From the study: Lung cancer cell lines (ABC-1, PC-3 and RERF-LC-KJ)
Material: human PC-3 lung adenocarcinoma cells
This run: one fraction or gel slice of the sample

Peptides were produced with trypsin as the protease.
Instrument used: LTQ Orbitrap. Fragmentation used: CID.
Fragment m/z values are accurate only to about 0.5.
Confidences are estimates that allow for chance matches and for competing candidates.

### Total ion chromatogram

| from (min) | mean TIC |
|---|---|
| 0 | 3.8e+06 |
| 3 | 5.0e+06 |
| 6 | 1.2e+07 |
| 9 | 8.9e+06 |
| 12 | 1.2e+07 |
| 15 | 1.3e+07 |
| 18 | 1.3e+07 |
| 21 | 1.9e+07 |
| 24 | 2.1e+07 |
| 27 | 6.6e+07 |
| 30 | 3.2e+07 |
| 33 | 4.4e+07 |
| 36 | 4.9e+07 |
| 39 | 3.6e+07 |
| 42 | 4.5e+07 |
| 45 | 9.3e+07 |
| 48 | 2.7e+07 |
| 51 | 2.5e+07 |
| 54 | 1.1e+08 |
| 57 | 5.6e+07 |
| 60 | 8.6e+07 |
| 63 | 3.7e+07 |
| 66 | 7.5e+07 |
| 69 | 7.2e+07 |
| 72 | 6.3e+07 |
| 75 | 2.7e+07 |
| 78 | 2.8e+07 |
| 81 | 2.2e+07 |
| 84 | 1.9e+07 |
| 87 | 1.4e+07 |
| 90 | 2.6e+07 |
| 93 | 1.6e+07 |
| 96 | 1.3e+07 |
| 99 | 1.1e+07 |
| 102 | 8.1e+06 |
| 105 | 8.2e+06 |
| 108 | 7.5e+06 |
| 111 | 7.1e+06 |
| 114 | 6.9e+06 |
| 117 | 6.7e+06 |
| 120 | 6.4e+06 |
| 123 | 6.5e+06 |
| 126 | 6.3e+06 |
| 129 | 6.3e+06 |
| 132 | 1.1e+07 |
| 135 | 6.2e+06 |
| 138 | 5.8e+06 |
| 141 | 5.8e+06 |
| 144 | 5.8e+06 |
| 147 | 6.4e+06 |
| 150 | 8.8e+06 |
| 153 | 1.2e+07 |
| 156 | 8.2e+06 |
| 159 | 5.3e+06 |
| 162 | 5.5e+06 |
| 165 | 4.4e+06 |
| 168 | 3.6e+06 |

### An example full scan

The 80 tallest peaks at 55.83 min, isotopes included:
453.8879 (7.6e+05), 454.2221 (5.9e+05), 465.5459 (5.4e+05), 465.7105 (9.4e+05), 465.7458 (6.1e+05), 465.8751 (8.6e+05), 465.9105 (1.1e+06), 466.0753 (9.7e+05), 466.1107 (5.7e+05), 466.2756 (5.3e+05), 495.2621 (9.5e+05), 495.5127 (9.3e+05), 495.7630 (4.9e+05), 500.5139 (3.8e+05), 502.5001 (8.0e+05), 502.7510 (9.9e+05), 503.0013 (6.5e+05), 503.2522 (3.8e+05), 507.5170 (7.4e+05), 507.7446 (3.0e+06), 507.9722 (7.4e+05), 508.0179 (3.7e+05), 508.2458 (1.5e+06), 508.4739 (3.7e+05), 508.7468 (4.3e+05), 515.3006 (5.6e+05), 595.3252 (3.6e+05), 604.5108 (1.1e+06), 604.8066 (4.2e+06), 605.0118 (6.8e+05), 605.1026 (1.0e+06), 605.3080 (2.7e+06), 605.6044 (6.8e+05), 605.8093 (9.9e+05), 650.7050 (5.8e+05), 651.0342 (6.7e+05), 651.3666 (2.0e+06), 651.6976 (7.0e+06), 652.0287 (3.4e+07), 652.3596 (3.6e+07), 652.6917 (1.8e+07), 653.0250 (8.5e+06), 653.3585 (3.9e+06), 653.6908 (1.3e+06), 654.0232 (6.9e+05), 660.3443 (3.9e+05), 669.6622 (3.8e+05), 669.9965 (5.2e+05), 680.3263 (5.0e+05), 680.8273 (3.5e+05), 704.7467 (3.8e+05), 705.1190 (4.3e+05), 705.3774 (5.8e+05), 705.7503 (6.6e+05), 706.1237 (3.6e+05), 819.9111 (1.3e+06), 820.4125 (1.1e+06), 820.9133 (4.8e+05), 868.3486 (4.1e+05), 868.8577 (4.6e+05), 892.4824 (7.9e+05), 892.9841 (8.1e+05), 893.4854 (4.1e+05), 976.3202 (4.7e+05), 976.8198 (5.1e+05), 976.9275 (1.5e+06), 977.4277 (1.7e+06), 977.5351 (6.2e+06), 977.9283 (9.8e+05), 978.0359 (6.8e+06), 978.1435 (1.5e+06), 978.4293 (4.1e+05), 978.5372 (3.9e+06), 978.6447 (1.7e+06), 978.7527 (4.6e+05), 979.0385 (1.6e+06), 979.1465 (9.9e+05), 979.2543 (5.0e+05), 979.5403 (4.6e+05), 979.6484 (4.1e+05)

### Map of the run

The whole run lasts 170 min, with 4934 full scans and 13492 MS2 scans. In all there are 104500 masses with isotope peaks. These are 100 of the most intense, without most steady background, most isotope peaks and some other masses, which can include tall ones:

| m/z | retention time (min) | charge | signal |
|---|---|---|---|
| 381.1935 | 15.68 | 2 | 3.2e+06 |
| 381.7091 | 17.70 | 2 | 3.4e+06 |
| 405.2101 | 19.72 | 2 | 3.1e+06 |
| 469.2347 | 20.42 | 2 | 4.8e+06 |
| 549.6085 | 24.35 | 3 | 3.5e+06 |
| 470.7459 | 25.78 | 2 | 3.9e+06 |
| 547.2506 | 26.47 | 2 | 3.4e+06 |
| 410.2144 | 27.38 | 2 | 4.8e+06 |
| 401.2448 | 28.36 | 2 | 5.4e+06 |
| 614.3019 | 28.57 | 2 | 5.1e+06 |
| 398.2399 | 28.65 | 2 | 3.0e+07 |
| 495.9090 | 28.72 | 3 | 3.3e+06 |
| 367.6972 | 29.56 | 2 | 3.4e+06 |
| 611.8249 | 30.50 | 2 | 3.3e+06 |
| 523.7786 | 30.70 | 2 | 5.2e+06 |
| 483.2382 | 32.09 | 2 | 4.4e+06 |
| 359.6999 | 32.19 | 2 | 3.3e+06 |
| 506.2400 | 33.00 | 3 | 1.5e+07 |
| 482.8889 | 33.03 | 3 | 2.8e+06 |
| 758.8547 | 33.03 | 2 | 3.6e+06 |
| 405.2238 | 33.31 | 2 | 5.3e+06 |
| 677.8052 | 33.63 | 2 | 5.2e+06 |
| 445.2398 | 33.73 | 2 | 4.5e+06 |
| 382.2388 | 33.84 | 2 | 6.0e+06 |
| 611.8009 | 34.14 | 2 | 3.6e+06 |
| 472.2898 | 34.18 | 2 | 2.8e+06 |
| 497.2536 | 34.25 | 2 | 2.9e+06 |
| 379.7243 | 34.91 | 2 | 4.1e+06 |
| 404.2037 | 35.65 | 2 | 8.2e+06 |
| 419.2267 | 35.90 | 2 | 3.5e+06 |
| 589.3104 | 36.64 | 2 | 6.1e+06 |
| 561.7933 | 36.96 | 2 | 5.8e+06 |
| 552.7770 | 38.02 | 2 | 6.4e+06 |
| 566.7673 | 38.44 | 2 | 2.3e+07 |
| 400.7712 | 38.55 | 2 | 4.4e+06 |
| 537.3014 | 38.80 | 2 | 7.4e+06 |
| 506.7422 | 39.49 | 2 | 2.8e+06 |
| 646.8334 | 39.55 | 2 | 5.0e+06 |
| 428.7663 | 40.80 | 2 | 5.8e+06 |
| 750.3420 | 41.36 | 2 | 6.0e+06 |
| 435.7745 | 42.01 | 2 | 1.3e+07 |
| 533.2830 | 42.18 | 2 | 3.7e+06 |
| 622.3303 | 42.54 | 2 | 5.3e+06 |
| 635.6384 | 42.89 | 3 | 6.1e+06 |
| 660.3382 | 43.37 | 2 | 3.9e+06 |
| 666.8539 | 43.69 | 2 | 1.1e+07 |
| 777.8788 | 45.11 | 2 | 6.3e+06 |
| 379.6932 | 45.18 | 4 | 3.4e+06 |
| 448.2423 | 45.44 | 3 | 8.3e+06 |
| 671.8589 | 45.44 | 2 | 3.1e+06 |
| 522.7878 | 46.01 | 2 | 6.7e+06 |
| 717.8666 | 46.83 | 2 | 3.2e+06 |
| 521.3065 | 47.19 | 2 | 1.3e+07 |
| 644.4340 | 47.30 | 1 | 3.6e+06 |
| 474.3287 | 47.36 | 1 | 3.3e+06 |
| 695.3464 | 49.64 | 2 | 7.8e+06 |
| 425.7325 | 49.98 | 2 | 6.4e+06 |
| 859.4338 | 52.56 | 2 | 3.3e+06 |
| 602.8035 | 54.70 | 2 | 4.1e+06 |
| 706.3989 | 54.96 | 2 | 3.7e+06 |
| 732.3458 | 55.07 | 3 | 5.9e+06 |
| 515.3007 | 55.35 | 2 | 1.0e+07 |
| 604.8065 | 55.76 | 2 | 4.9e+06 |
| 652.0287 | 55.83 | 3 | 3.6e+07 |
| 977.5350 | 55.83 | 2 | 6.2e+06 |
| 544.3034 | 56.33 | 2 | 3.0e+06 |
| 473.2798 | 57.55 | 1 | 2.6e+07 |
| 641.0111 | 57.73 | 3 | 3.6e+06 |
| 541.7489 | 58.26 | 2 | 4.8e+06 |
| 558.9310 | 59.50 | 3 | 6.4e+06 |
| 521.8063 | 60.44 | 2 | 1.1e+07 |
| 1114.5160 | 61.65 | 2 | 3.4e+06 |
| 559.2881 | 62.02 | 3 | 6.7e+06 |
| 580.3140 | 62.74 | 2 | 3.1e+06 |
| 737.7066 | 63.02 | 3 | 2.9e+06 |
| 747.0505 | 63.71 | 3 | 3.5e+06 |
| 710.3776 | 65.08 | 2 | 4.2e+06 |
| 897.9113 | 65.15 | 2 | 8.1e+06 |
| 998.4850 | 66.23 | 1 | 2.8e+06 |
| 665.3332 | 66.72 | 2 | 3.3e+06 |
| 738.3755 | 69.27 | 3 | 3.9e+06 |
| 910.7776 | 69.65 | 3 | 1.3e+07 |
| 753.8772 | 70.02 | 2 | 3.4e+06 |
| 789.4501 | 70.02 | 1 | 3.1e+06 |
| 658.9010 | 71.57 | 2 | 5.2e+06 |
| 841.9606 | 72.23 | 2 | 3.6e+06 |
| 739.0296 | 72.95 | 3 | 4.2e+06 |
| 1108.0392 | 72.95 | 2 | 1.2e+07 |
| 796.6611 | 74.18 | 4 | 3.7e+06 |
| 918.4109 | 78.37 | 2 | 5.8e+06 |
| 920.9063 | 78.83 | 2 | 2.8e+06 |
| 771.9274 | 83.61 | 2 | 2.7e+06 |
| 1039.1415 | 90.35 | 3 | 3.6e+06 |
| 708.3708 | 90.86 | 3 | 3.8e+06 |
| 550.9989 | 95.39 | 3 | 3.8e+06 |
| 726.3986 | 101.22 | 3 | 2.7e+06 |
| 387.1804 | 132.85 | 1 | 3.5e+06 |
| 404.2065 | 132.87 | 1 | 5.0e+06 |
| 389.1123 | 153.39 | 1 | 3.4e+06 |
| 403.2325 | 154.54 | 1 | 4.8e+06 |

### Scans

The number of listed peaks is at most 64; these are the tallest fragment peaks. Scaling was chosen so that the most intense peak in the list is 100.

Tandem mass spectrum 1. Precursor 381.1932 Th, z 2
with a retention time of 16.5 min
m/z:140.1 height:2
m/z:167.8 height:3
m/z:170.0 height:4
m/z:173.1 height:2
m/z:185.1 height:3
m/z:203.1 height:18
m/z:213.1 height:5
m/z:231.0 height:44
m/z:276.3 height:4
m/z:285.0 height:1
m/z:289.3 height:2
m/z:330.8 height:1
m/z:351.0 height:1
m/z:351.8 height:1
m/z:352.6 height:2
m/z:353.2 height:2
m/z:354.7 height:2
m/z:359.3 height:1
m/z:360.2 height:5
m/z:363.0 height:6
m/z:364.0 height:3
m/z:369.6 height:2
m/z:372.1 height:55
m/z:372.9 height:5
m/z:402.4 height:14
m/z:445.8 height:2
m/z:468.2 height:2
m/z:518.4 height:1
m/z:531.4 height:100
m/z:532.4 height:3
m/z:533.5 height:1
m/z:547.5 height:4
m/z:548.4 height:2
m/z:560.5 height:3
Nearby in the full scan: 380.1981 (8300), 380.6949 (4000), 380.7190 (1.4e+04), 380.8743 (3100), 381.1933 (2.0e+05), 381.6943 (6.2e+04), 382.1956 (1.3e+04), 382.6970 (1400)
Top hit: TEEAVGR
Chance of being right: 70%
Source protein: Serine/threonine-protein phosphatase 6 regulatory subunit 2 (PPP6R2, O75170), if the peptide is right
Matched peaks: [(203.1, "a2"), (213.1, "b2-H2O"), (231.0, "b2"), (360.2, "b3"), (372.1, "precursor-H2O(2+)"), (402.4, "y4"), (531.4, "y5"), (532.4, "y5 13C")]

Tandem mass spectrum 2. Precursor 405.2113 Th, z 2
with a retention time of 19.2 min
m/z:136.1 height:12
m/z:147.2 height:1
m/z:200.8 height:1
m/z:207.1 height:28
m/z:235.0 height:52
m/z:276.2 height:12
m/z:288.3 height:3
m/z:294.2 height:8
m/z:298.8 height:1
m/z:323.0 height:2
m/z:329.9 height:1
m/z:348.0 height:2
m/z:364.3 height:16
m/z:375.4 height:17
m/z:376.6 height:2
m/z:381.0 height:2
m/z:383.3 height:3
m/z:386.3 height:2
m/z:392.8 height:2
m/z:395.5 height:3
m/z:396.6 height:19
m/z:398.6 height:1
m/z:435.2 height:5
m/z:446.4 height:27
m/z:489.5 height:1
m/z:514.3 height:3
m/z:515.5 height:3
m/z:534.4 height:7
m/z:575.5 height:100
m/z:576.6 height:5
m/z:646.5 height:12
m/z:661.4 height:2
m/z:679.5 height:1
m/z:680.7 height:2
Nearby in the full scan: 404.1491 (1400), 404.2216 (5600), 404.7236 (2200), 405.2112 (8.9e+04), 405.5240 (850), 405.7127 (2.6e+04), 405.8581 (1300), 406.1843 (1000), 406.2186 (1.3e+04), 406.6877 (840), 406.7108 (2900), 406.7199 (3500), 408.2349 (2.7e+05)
Top hit: YAEAVTR
Chance of being right: 99%
Source protein: Phosphoglycerate kinase 1 (PGK1, P00558)
Matched peaks: [(207.1, "a2"), (276.2, "y2"), (288.3, "y5(2+)"), (364.3, "b3"), (375.4, "y3"), (376.6, "y3 13C"), (396.6, "precursor-H2O(2+)"), (435.2, "b4"), (446.4, "y4"), (534.4, "b5"), (575.5, "y5"), (576.6, "y5 13C"), (646.5, "y6")]

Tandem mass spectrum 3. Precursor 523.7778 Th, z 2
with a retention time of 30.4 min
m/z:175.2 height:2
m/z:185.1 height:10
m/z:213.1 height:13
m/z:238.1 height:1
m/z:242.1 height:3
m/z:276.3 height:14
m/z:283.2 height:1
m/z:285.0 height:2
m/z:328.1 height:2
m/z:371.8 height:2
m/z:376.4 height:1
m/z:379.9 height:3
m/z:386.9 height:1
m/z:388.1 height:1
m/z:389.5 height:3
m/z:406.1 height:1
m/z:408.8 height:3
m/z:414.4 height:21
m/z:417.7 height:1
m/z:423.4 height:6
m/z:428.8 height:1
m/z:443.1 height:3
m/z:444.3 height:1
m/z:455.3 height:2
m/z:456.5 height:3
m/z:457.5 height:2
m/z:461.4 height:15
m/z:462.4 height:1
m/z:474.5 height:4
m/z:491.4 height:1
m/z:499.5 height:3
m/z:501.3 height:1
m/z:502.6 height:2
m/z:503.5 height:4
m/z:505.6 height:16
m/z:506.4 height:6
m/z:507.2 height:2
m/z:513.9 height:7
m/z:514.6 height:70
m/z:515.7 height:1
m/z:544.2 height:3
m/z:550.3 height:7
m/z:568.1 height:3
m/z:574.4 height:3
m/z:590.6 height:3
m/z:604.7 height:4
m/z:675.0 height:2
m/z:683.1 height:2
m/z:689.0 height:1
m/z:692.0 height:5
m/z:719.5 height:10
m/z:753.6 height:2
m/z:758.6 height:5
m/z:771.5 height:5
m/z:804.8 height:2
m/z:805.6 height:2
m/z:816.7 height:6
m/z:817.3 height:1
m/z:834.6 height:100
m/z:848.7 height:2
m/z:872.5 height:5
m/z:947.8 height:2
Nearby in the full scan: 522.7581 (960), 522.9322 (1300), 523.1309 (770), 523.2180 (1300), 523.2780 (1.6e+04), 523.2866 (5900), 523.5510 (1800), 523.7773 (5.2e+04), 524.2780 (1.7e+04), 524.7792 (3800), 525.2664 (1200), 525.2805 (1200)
Top hit: VIDDTNITR
Chance of being right: 99%
Source protein: Keratin, type I cytoskeletal 18 (KRT18, P05783) (or a close relative)
Matched peaks: [(185.1, "a2"), (213.1, "b2"), (276.3, "y2"), (389.5, "y3"), (474.5, "y8(2+)"), (503.5, "y4"), (514.6, "precursor-H2O(2+)"), (544.2, "b5"), (719.5, "y6"), (753.6, "b7-H2O"), (771.5, "b7"), (834.6, "y7"), (872.5, "b8")]

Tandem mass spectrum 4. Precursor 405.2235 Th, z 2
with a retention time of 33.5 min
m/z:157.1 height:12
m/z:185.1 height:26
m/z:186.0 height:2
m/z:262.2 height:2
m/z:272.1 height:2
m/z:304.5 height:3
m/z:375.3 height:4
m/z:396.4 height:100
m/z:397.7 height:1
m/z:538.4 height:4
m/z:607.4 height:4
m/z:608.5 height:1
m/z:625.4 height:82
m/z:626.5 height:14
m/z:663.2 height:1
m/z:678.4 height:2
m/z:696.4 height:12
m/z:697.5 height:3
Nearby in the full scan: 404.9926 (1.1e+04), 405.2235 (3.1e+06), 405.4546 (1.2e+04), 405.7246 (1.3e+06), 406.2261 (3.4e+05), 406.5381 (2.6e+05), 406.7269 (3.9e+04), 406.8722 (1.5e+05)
Top hit: LASYLDK
Chance of being right: 99%
Source protein: Keratin, type I cytoskeletal 19 (KRT19, P08727) (or a close relative)
Matched peaks: [(157.1, "a2"), (185.1, "b2"), (262.2, "y2"), (304.5, "y5-H2O(2+)"), (375.3, "y3"), (396.4, "precursor-H2O(2+)"), (538.4, "y4"), (607.4, "y5-H2O"), (608.5, "y5-H2O 13C"), (625.4, "y5"), (626.5, "y5 13C"), (678.4, "y6-H2O"), (696.4, "y6"), (697.5, "y6 13C")]

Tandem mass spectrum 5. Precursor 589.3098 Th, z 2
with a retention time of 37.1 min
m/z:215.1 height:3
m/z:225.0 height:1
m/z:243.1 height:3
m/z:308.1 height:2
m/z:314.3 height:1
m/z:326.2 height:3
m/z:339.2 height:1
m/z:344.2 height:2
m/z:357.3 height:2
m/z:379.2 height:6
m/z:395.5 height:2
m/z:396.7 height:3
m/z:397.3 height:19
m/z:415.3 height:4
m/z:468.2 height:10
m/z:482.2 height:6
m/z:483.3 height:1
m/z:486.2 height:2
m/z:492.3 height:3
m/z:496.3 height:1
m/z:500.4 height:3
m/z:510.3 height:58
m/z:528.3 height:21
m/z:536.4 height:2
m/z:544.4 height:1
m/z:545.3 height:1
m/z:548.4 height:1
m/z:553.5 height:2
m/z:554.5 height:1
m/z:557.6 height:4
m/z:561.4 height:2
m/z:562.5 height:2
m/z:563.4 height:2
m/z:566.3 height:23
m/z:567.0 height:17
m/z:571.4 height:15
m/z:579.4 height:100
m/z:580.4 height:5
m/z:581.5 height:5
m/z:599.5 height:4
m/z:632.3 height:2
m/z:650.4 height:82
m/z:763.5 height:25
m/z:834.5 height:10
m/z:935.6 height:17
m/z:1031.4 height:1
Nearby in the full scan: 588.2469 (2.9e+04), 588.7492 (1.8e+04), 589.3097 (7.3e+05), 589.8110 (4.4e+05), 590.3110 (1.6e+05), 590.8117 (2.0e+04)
Top hit: EITALAPSTM(+15.99)K
Chance of being right: 99%
Source protein: Actin, cytoplasmic 2 (ACTG1, P63261) (or a close relative)
Matched peaks: [(215.1, "a2"), (243.1, "b2"), (326.2, "b3-H2O"), (397.3, "b4-H2O"), (415.3, "b4"), (468.2, "y9(2+)"), (482.2, "y4"), (483.3, "y4 13C"), (500.4, "a5"), (510.3, "b5-H2O"), (528.3, "b5"), (571.4, "a6"), (579.4, "y5"), (599.5, "b6"), (650.4, "y6"), (763.5, "y7"), (834.5, "y8"), (935.6, "y9")]

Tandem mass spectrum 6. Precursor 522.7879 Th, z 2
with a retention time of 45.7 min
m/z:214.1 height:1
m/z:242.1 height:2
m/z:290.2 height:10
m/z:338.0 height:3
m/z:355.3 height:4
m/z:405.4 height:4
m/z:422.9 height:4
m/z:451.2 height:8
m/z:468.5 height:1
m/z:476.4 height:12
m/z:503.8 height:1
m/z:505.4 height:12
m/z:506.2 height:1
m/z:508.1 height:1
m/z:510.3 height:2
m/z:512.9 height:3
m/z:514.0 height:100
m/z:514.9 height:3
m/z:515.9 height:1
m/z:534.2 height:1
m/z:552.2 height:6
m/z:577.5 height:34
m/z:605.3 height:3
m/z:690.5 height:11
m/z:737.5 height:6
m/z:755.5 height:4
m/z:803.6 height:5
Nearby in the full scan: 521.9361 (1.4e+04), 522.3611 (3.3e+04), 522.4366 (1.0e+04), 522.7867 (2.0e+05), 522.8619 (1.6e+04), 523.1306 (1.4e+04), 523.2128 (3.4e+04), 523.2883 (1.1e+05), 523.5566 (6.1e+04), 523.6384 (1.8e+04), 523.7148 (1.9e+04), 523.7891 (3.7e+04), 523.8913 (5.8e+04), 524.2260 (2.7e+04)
Top hit: QLLLTADDR
Chance of being right: 99%
Source protein: Fructose-bisphosphate aldolase A (ALDOA, P04075)
Matched peaks: [(242.1, "b2"), (290.2, "y2"), (355.3, "b3"), (405.4, "y3"), (468.5, "b4"), (476.4, "y4"), (514.0, "precursor-H2O(2+)"), (577.5, "y5"), (690.5, "y6"), (737.5, "b7-H2O"), (755.5, "b7"), (803.6, "y7")]

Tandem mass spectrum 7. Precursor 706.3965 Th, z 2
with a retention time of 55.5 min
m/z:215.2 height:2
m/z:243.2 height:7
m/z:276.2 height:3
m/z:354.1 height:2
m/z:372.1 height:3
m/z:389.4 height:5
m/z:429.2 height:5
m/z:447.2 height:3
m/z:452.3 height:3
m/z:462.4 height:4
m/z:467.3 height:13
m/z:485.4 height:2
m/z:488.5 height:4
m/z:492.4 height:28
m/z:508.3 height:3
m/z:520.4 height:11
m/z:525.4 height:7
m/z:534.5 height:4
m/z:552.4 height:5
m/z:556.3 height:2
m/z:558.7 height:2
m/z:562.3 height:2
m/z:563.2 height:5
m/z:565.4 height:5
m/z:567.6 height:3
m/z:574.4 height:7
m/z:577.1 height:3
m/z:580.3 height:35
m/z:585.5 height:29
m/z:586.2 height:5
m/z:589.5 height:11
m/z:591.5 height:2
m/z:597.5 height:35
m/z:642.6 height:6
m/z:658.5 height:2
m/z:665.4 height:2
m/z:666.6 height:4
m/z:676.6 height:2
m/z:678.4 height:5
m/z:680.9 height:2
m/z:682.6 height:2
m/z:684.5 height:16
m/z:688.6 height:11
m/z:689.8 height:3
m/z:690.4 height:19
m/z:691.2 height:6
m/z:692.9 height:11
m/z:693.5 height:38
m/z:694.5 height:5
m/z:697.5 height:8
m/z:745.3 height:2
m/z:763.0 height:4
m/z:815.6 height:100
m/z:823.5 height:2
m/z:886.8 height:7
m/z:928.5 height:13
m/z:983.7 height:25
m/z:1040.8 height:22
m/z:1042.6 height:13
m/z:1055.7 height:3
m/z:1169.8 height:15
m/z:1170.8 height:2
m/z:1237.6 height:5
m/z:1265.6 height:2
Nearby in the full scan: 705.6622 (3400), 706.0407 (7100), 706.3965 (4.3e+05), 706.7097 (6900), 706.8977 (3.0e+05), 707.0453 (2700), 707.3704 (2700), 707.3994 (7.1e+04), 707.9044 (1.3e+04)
Top hit: LEEGPPVTTVLTR
Chance of being right: 99%
Source protein: Pyruvate dehydrogenase E1 component subunit alpha, somatic form, mitochondrial (PDHA1, P08559) (or a close relative)
Matched peaks: [(243.2, "b2"), (276.2, "y2"), (389.4, "y3"), (429.2, "b4"), (488.5, "y4"), (492.4, "y9(2+)"), (508.3, "b5-H2O"), (585.5, "y11(2+)"), (589.5, "y5"), (690.4, "y6"), (691.2, "y6 13C"), (697.5, "precursor-H2O(2+)"), (823.5, "b8"), (886.8, "y8"), (983.7, "y9"), (1040.8, "y10"), (1169.8, "y11"), (1170.8, "y11 13C"), (1237.6, "b12")]

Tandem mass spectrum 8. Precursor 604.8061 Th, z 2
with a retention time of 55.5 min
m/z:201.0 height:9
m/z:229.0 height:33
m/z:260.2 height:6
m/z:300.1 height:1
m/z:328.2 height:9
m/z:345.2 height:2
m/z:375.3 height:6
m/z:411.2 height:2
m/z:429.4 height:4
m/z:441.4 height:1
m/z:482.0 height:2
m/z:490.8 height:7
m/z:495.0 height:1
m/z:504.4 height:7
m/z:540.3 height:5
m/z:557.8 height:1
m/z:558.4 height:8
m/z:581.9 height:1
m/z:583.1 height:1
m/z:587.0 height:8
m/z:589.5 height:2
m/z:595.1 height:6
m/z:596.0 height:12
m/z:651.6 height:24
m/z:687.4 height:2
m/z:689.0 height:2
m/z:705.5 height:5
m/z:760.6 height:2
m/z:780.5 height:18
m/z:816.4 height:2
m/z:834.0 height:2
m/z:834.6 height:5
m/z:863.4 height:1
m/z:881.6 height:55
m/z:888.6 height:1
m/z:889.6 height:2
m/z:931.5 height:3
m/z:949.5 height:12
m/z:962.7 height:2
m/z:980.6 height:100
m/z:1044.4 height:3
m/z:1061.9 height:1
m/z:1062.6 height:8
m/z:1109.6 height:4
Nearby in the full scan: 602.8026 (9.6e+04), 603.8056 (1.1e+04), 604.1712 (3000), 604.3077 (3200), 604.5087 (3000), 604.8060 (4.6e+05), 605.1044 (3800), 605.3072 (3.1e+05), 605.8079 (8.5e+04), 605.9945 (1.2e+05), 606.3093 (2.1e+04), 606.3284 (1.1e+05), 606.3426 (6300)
Top hit: VEVTEFEDIK
Chance of being right: 99%
Source protein: Protein SET (SET, Q01105) (or a close relative)
Matched peaks: [(201.0, "a2"), (229.0, "b2"), (260.2, "y2"), (328.2, "b3"), (375.3, "y3"), (429.4, "b4"), (490.8, "y8(2+)"), (504.4, "y4"), (540.3, "b5-H2O"), (558.4, "b5"), (596.0, "precursor-H2O(2+)"), (651.6, "y5"), (687.4, "b6-H2O"), (705.5, "b6"), (780.5, "y6"), (834.6, "b7"), (881.6, "y7"), (931.5, "b8-H2O"), (949.5, "b8"), (962.7, "y8-H2O"), (980.6, "y8"), (1062.6, "b9"), (1109.6, "y9")]

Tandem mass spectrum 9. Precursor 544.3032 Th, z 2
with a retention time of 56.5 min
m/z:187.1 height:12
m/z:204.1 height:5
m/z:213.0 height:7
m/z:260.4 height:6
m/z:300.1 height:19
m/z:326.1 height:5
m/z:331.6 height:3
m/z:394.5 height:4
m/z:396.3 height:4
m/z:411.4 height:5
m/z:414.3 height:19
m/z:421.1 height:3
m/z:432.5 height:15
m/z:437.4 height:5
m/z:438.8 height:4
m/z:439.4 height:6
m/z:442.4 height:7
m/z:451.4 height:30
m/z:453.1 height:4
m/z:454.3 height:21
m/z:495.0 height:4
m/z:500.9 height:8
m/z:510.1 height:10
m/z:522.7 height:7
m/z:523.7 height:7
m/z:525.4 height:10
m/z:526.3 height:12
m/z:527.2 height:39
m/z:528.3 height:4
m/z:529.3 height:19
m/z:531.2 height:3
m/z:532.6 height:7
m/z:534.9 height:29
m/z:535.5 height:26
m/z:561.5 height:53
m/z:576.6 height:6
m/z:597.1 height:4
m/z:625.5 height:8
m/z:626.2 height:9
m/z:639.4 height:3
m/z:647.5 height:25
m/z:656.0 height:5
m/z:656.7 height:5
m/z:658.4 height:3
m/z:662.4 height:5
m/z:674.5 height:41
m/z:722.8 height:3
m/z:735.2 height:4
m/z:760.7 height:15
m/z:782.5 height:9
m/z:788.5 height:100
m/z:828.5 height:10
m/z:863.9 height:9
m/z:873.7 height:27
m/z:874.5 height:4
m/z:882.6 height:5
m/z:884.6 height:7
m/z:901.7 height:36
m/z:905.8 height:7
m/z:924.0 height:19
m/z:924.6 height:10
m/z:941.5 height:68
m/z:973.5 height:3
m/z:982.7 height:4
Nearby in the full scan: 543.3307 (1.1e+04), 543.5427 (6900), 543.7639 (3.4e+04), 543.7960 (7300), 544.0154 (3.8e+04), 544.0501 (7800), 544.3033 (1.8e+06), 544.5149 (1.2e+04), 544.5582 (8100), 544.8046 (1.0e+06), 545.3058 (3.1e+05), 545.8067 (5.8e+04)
Top hit: DALNIETAIK
Chance of being right: 99%
Source protein: Annexin A2 (ANXA2, P07355) (or a close relative)
Matched peaks: [(187.1, "b2"), (260.4, "y2"), (300.1, "b3"), (396.3, "b4-H2O"), (414.3, "b4"), (432.5, "y4"), (451.4, "y8(2+)"), (527.2, "b5"), (528.3, "b5 13C"), (535.5, "precursor-H2O(2+)"), (561.5, "y5"), (639.4, "b6-NH3"), (674.5, "y6"), (788.5, "y7"), (828.5, "b8"), (884.6, "y8-NH3"), (901.7, "y8"), (941.5, "b9")]

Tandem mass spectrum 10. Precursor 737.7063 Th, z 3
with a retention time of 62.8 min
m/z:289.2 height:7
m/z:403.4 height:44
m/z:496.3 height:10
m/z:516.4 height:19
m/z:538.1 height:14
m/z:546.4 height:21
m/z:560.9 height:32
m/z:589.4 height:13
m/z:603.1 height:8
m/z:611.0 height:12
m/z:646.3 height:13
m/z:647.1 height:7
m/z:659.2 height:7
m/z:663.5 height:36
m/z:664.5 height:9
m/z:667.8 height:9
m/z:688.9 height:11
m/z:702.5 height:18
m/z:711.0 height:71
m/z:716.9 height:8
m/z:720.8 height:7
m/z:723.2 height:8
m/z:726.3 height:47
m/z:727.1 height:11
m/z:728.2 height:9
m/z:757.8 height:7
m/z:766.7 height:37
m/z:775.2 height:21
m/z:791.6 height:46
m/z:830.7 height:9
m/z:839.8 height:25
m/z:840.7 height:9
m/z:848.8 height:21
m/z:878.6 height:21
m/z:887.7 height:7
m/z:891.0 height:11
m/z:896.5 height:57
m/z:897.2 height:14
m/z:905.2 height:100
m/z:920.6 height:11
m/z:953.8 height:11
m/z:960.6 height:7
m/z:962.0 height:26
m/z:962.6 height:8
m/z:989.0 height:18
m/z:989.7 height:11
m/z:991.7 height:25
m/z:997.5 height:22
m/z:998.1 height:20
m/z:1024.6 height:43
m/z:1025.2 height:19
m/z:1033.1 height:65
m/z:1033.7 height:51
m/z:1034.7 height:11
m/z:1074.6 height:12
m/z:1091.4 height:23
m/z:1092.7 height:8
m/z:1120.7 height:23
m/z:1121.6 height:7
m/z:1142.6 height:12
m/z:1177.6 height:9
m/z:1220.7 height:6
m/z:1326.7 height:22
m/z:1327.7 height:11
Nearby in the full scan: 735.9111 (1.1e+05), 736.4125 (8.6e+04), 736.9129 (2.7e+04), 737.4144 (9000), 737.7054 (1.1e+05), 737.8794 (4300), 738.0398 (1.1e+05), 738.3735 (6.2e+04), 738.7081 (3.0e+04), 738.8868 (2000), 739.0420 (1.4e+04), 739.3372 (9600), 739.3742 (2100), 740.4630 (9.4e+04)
Top hit: LGEHNIDVLEGNEQFINAAK
Chance of being right: 99%
Source protein: Trypsin (P00761, Sus scrofa), a common contaminant
Matched peaks: [(289.2, "y3"), (403.4, "y4"), (496.3, "b9(2+)"), (516.4, "y5"), (546.4, "y10(2+)"), (560.9, "b10(2+)"), (589.4, "b11(2+)"), (611.0, "y11(2+)"), (663.5, "y6"), (667.8, "y12(2+)"), (711.0, "b13(2+)"), (716.9, "y13(2+)"), (775.2, "b14(2+)"), (791.6, "y7"), (848.8, "b15(2+)"), (878.6, "b8"), (905.2, "b16(2+)"), (920.6, "y8"), (962.0, "b17(2+)"), (991.7, "b9"), (997.5, "b18(2+)"), (1033.1, "b19(2+)"), (1034.7, "y9"), (1074.6, "y10-NH3"), (1120.7, "b10"), (1121.6, "b10 13C"), (1177.6, "b11"), (1220.7, "y11")]

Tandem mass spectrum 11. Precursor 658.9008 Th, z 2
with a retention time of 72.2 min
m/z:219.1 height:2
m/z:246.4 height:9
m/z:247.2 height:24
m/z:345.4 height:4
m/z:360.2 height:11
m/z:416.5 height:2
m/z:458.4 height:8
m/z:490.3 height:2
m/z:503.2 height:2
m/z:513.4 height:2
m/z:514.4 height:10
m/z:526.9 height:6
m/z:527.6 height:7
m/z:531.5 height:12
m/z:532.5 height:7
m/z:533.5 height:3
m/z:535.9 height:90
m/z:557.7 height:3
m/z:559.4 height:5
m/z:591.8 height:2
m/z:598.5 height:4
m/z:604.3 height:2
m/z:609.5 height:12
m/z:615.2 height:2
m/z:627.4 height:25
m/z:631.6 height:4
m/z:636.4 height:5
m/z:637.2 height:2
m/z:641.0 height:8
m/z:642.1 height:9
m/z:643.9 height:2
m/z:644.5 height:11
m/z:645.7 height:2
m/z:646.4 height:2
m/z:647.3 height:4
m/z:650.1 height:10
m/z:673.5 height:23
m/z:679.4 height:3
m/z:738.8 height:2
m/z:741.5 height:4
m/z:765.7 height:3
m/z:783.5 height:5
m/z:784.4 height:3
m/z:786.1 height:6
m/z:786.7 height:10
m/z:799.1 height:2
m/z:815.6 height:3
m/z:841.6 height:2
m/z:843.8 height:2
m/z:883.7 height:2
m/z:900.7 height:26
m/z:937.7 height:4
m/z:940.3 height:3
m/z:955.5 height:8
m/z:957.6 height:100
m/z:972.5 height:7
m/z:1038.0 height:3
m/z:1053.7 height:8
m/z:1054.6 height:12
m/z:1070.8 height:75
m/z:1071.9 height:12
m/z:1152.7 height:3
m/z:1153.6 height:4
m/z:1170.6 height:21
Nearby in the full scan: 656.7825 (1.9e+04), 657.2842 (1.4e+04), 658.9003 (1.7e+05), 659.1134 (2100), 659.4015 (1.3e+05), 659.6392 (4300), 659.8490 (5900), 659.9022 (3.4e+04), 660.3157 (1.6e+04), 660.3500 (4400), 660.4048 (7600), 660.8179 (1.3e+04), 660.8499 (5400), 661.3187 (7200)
Top hit: VFIGNLNTLVVK
Chance of being right: 99%
Source protein: Heterogeneous nuclear ribonucleoproteins C1/C2 (HNRNPC, P07910) (or a close relative)
Matched peaks: [(219.1, "a2"), (246.4, "y2"), (247.2, "b2"), (345.4, "y3"), (360.2, "b3"), (458.4, "y4"), (513.4, "b5-H2O"), (514.4, "b5-NH3"), (531.5, "b5"), (535.9, "y10(2+)"), (559.4, "y5"), (609.5, "y11(2+)"), (627.4, "b6-NH3"), (644.5, "b6"), (645.7, "b6 13C"), (650.1, "precursor-H2O(2+)"), (673.5, "y6"), (741.5, "b7-NH3"), (786.7, "y7"), (841.6, "b8-H2O"), (883.7, "y8-NH3"), (900.7, "y8"), (955.5, "b9-NH3"), (957.6, "y9"), (972.5, "b9"), (1054.6, "b10-NH3"), (1070.8, "y10"), (1071.9, "y10 13C"), (1152.7, "b11-H2O"), (1153.6, "b11-NH3"), (1170.6, "b11")]

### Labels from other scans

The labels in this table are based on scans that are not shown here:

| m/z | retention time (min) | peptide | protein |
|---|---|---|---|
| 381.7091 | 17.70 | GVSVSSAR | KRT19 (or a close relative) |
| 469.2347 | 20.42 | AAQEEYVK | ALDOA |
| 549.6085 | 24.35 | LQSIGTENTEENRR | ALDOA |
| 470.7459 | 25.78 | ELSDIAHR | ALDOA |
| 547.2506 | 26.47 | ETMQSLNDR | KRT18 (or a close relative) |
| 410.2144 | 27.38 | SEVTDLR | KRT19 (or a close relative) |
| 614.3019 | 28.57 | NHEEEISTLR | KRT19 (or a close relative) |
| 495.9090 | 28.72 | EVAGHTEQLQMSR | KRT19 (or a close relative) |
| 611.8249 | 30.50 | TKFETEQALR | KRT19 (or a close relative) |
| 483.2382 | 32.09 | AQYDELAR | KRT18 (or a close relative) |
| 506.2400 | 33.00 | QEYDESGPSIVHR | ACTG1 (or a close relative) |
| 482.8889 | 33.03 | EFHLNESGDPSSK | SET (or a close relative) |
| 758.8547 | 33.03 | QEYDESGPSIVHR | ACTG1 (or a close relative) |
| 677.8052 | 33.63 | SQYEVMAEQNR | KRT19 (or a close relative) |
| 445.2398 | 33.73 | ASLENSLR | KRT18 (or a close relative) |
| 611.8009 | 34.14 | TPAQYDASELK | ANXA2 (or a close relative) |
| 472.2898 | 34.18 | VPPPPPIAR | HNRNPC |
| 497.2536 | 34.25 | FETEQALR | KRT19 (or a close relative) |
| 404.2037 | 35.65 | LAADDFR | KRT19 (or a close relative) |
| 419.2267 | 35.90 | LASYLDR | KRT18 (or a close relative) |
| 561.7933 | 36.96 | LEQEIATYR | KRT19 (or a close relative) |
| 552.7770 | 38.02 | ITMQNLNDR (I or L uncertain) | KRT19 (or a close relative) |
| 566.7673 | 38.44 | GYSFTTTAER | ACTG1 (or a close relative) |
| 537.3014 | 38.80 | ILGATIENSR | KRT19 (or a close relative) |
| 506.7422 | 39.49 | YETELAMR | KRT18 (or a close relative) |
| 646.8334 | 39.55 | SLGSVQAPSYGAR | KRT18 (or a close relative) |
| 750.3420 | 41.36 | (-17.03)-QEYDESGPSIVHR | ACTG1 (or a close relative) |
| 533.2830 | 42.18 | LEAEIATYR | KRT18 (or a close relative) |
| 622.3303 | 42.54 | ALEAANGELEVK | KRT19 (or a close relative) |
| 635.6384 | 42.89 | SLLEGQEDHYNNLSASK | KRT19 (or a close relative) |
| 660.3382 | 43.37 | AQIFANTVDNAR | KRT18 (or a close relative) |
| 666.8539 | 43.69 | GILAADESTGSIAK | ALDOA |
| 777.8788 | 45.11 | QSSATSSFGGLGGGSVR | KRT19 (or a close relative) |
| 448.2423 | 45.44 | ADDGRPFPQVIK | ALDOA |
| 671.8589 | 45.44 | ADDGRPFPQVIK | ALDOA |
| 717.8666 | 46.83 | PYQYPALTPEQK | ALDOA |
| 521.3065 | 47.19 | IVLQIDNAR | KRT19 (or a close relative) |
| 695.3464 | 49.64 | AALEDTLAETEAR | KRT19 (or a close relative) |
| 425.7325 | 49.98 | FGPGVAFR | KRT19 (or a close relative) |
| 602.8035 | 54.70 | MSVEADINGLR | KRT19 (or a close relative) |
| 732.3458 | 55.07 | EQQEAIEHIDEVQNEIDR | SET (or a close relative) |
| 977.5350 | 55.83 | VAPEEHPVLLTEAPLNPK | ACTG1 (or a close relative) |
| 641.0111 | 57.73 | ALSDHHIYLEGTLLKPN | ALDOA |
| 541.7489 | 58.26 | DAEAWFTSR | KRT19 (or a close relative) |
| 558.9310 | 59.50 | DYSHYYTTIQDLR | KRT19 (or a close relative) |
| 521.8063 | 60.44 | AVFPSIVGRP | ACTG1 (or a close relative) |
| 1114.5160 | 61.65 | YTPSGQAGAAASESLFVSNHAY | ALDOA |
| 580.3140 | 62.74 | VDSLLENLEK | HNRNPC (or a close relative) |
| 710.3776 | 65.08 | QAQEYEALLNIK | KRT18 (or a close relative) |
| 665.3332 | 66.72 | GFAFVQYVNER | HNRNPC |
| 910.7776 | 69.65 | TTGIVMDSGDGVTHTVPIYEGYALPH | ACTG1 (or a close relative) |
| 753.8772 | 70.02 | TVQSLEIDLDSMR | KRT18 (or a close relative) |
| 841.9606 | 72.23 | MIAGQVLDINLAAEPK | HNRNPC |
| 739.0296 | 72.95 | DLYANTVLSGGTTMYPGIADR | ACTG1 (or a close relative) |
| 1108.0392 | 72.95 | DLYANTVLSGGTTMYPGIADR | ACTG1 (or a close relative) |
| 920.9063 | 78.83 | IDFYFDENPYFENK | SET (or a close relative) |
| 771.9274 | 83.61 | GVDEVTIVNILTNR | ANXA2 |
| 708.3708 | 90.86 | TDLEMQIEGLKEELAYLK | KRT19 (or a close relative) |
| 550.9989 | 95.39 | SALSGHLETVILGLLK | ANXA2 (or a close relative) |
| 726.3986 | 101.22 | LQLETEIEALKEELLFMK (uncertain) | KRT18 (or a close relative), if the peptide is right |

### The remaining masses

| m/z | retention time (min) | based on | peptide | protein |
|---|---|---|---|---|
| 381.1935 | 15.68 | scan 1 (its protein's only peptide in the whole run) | TEEAVGR (uncertain) | PPP6R2, if the peptide is right (rests on one peptide) |
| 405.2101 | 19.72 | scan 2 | YAEAVTR | PGK1 |
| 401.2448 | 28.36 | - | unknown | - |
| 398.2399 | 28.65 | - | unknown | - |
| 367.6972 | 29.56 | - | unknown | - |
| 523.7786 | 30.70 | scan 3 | VIDDTNITR | KRT18 (or a close relative) |
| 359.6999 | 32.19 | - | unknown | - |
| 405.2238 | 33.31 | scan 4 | LASYLDK | KRT19 (or a close relative) |
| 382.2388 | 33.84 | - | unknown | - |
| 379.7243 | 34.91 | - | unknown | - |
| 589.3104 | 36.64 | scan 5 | EITALAPSTM(+15.99)K | ACTG1 (or a close relative) |
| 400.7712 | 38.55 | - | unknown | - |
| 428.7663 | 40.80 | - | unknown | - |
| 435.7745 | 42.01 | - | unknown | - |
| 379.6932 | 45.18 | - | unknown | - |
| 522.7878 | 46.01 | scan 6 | QLLLTADDR | ALDOA |
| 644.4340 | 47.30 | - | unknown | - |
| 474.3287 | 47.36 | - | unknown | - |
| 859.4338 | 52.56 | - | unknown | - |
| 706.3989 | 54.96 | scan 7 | LEEGPPVTTVLTR | PDHA1 (or a close relative) |
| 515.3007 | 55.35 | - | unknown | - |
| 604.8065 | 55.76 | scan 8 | VEVTEFEDIK | SET (or a close relative) |
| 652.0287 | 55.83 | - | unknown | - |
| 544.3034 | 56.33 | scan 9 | DALNIETAIK | ANXA2 (or a close relative) |
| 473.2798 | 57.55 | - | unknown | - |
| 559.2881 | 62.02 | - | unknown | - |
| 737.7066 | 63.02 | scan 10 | LGEHNIDVLEGNEQFINAAK | Trypsin (P00761) of Sus scrofa, a contaminant |
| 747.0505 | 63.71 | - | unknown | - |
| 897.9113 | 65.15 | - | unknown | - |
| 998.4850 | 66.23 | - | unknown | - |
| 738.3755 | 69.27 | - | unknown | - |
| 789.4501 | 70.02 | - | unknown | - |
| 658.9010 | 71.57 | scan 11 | VFIGNLNTLVVK | HNRNPC (or a close relative) |
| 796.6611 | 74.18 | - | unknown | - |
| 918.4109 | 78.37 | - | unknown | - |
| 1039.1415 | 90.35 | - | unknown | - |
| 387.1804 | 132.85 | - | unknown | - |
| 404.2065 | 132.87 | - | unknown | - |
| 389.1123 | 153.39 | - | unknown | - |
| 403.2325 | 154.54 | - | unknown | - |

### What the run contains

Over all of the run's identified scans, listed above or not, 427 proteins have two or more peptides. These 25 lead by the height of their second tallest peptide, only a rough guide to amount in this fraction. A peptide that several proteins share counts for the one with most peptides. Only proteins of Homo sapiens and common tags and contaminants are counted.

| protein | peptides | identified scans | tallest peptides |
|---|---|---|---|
| Actin, cytoplasmic 2 (ACTG1, P63261) (or a close relative) | 39 | 348 | 2.8e+07 2.6e+07 2.4e+07 |
| Fructose-bisphosphate aldolase A (ALDOA, P04075) | 26 | 89 | 1.1e+07 8.3e+06 7.4e+06 |
| Keratin, type I cytoskeletal 19 (KRT19, P08727) | 47 | 159 | 1.3e+07 8.2e+06 7.8e+06 |
| Protein SET (SET, Q01105) | 16 | 32 | 6.0e+06 5.9e+06 4.9e+06 |
| Keratin, type I cytoskeletal 18 (KRT18, P05783) | 34 | 90 | 5.2e+06 5.0e+06 4.5e+06 |
| Annexin A2 (ANXA2, P07355) | 23 | 53 | 3.8e+06 3.6e+06 3.0e+06 |
| Heterogeneous nuclear ribonucleoproteins C1/C2 (HNRNPC, P07910) | 20 | 42 | 5.2e+06 3.6e+06 3.3e+06 |
| Trypsin (P00761, Sus scrofa), a common contaminant | 7 | 17 | 9.1e+06 2.9e+06 8.2e+05 |
| Small ribosomal subunit protein uS2 (RPSA, P08865) | 15 | 27 | 2.5e+06 2.5e+06 2.4e+06 |
| Glyceraldehyde-3-phosphate dehydrogenase (GAPDH, P04406) | 18 | 44 | 2.4e+06 2.3e+06 2.2e+06 |
| Phosphoglycerate kinase 1 (PGK1, P00558) | 24 | 53 | 3.1e+06 2.2e+06 2.1e+06 |
| Phosphoserine aminotransferase (PSAT1, Q9Y617) | 16 | 23 | 1.8e+06 1.8e+06 1.7e+06 |
| Heterogeneous nuclear ribonucleoprotein D0 (HNRNPD, Q14103) | 11 | 19 | 2.7e+06 1.4e+06 1.3e+06 |
| Heterogeneous nuclear ribonucleoproteins A2/B1 (HNRNPA2B1, P22626) | 14 | 21 | 1.6e+06 1.3e+06 1.2e+06 |
| Isocitrate dehydrogenase [NADP], mitochondrial (IDH2, P48735) | 21 | 37 | 1.8e+06 1.2e+06 1.1e+06 |
| L-lactate dehydrogenase B chain (LDHB, P07195) | 12 | 17 | 1.5e+06 1.2e+06 1.1e+06 |
| Heterogeneous nuclear ribonucleoprotein A3 (HNRNPA3, P51991) | 11 | 16 | 1.3e+06 1.1e+06 8.3e+05 |
| Poly(rC)-binding protein 1 (PCBP1, Q15365) | 12 | 26 | 2.5e+06 1.0e+06 9.9e+05 |
| L-lactate dehydrogenase A chain (LDHA, P00338) | 13 | 21 | 1.1e+06 9.6e+05 9.4e+05 |
| Reticulocalbin-1 (RCN1, Q15293) | 14 | 20 | 1.2e+06 9.5e+05 9.1e+05 |
| Annexin A1 (ANXA1, P04083) | 13 | 22 | 9.0e+05 8.1e+05 7.9e+05 |
| Interleukin enhancer-binding factor 2 (ILF2, Q12905) | 15 | 20 | 8.9e+05 8.1e+05 8.0e+05 |
| Elongation factor 1-alpha 1 (EEF1A1, P68104) (or a close relative) | 9 | 18 | 8.6e+05 8.1e+05 5.4e+05 |
| Isocitrate dehydrogenase [NADP] cytoplasmic (IDH1, O75874) | 14 | 27 | 1.5e+06 7.7e+05 7.5e+05 |
| Aspartate aminotransferase, mitochondrial (GOT2, P00505) | 14 | 22 | 1.0e+06 7.6e+05 6.9e+05 |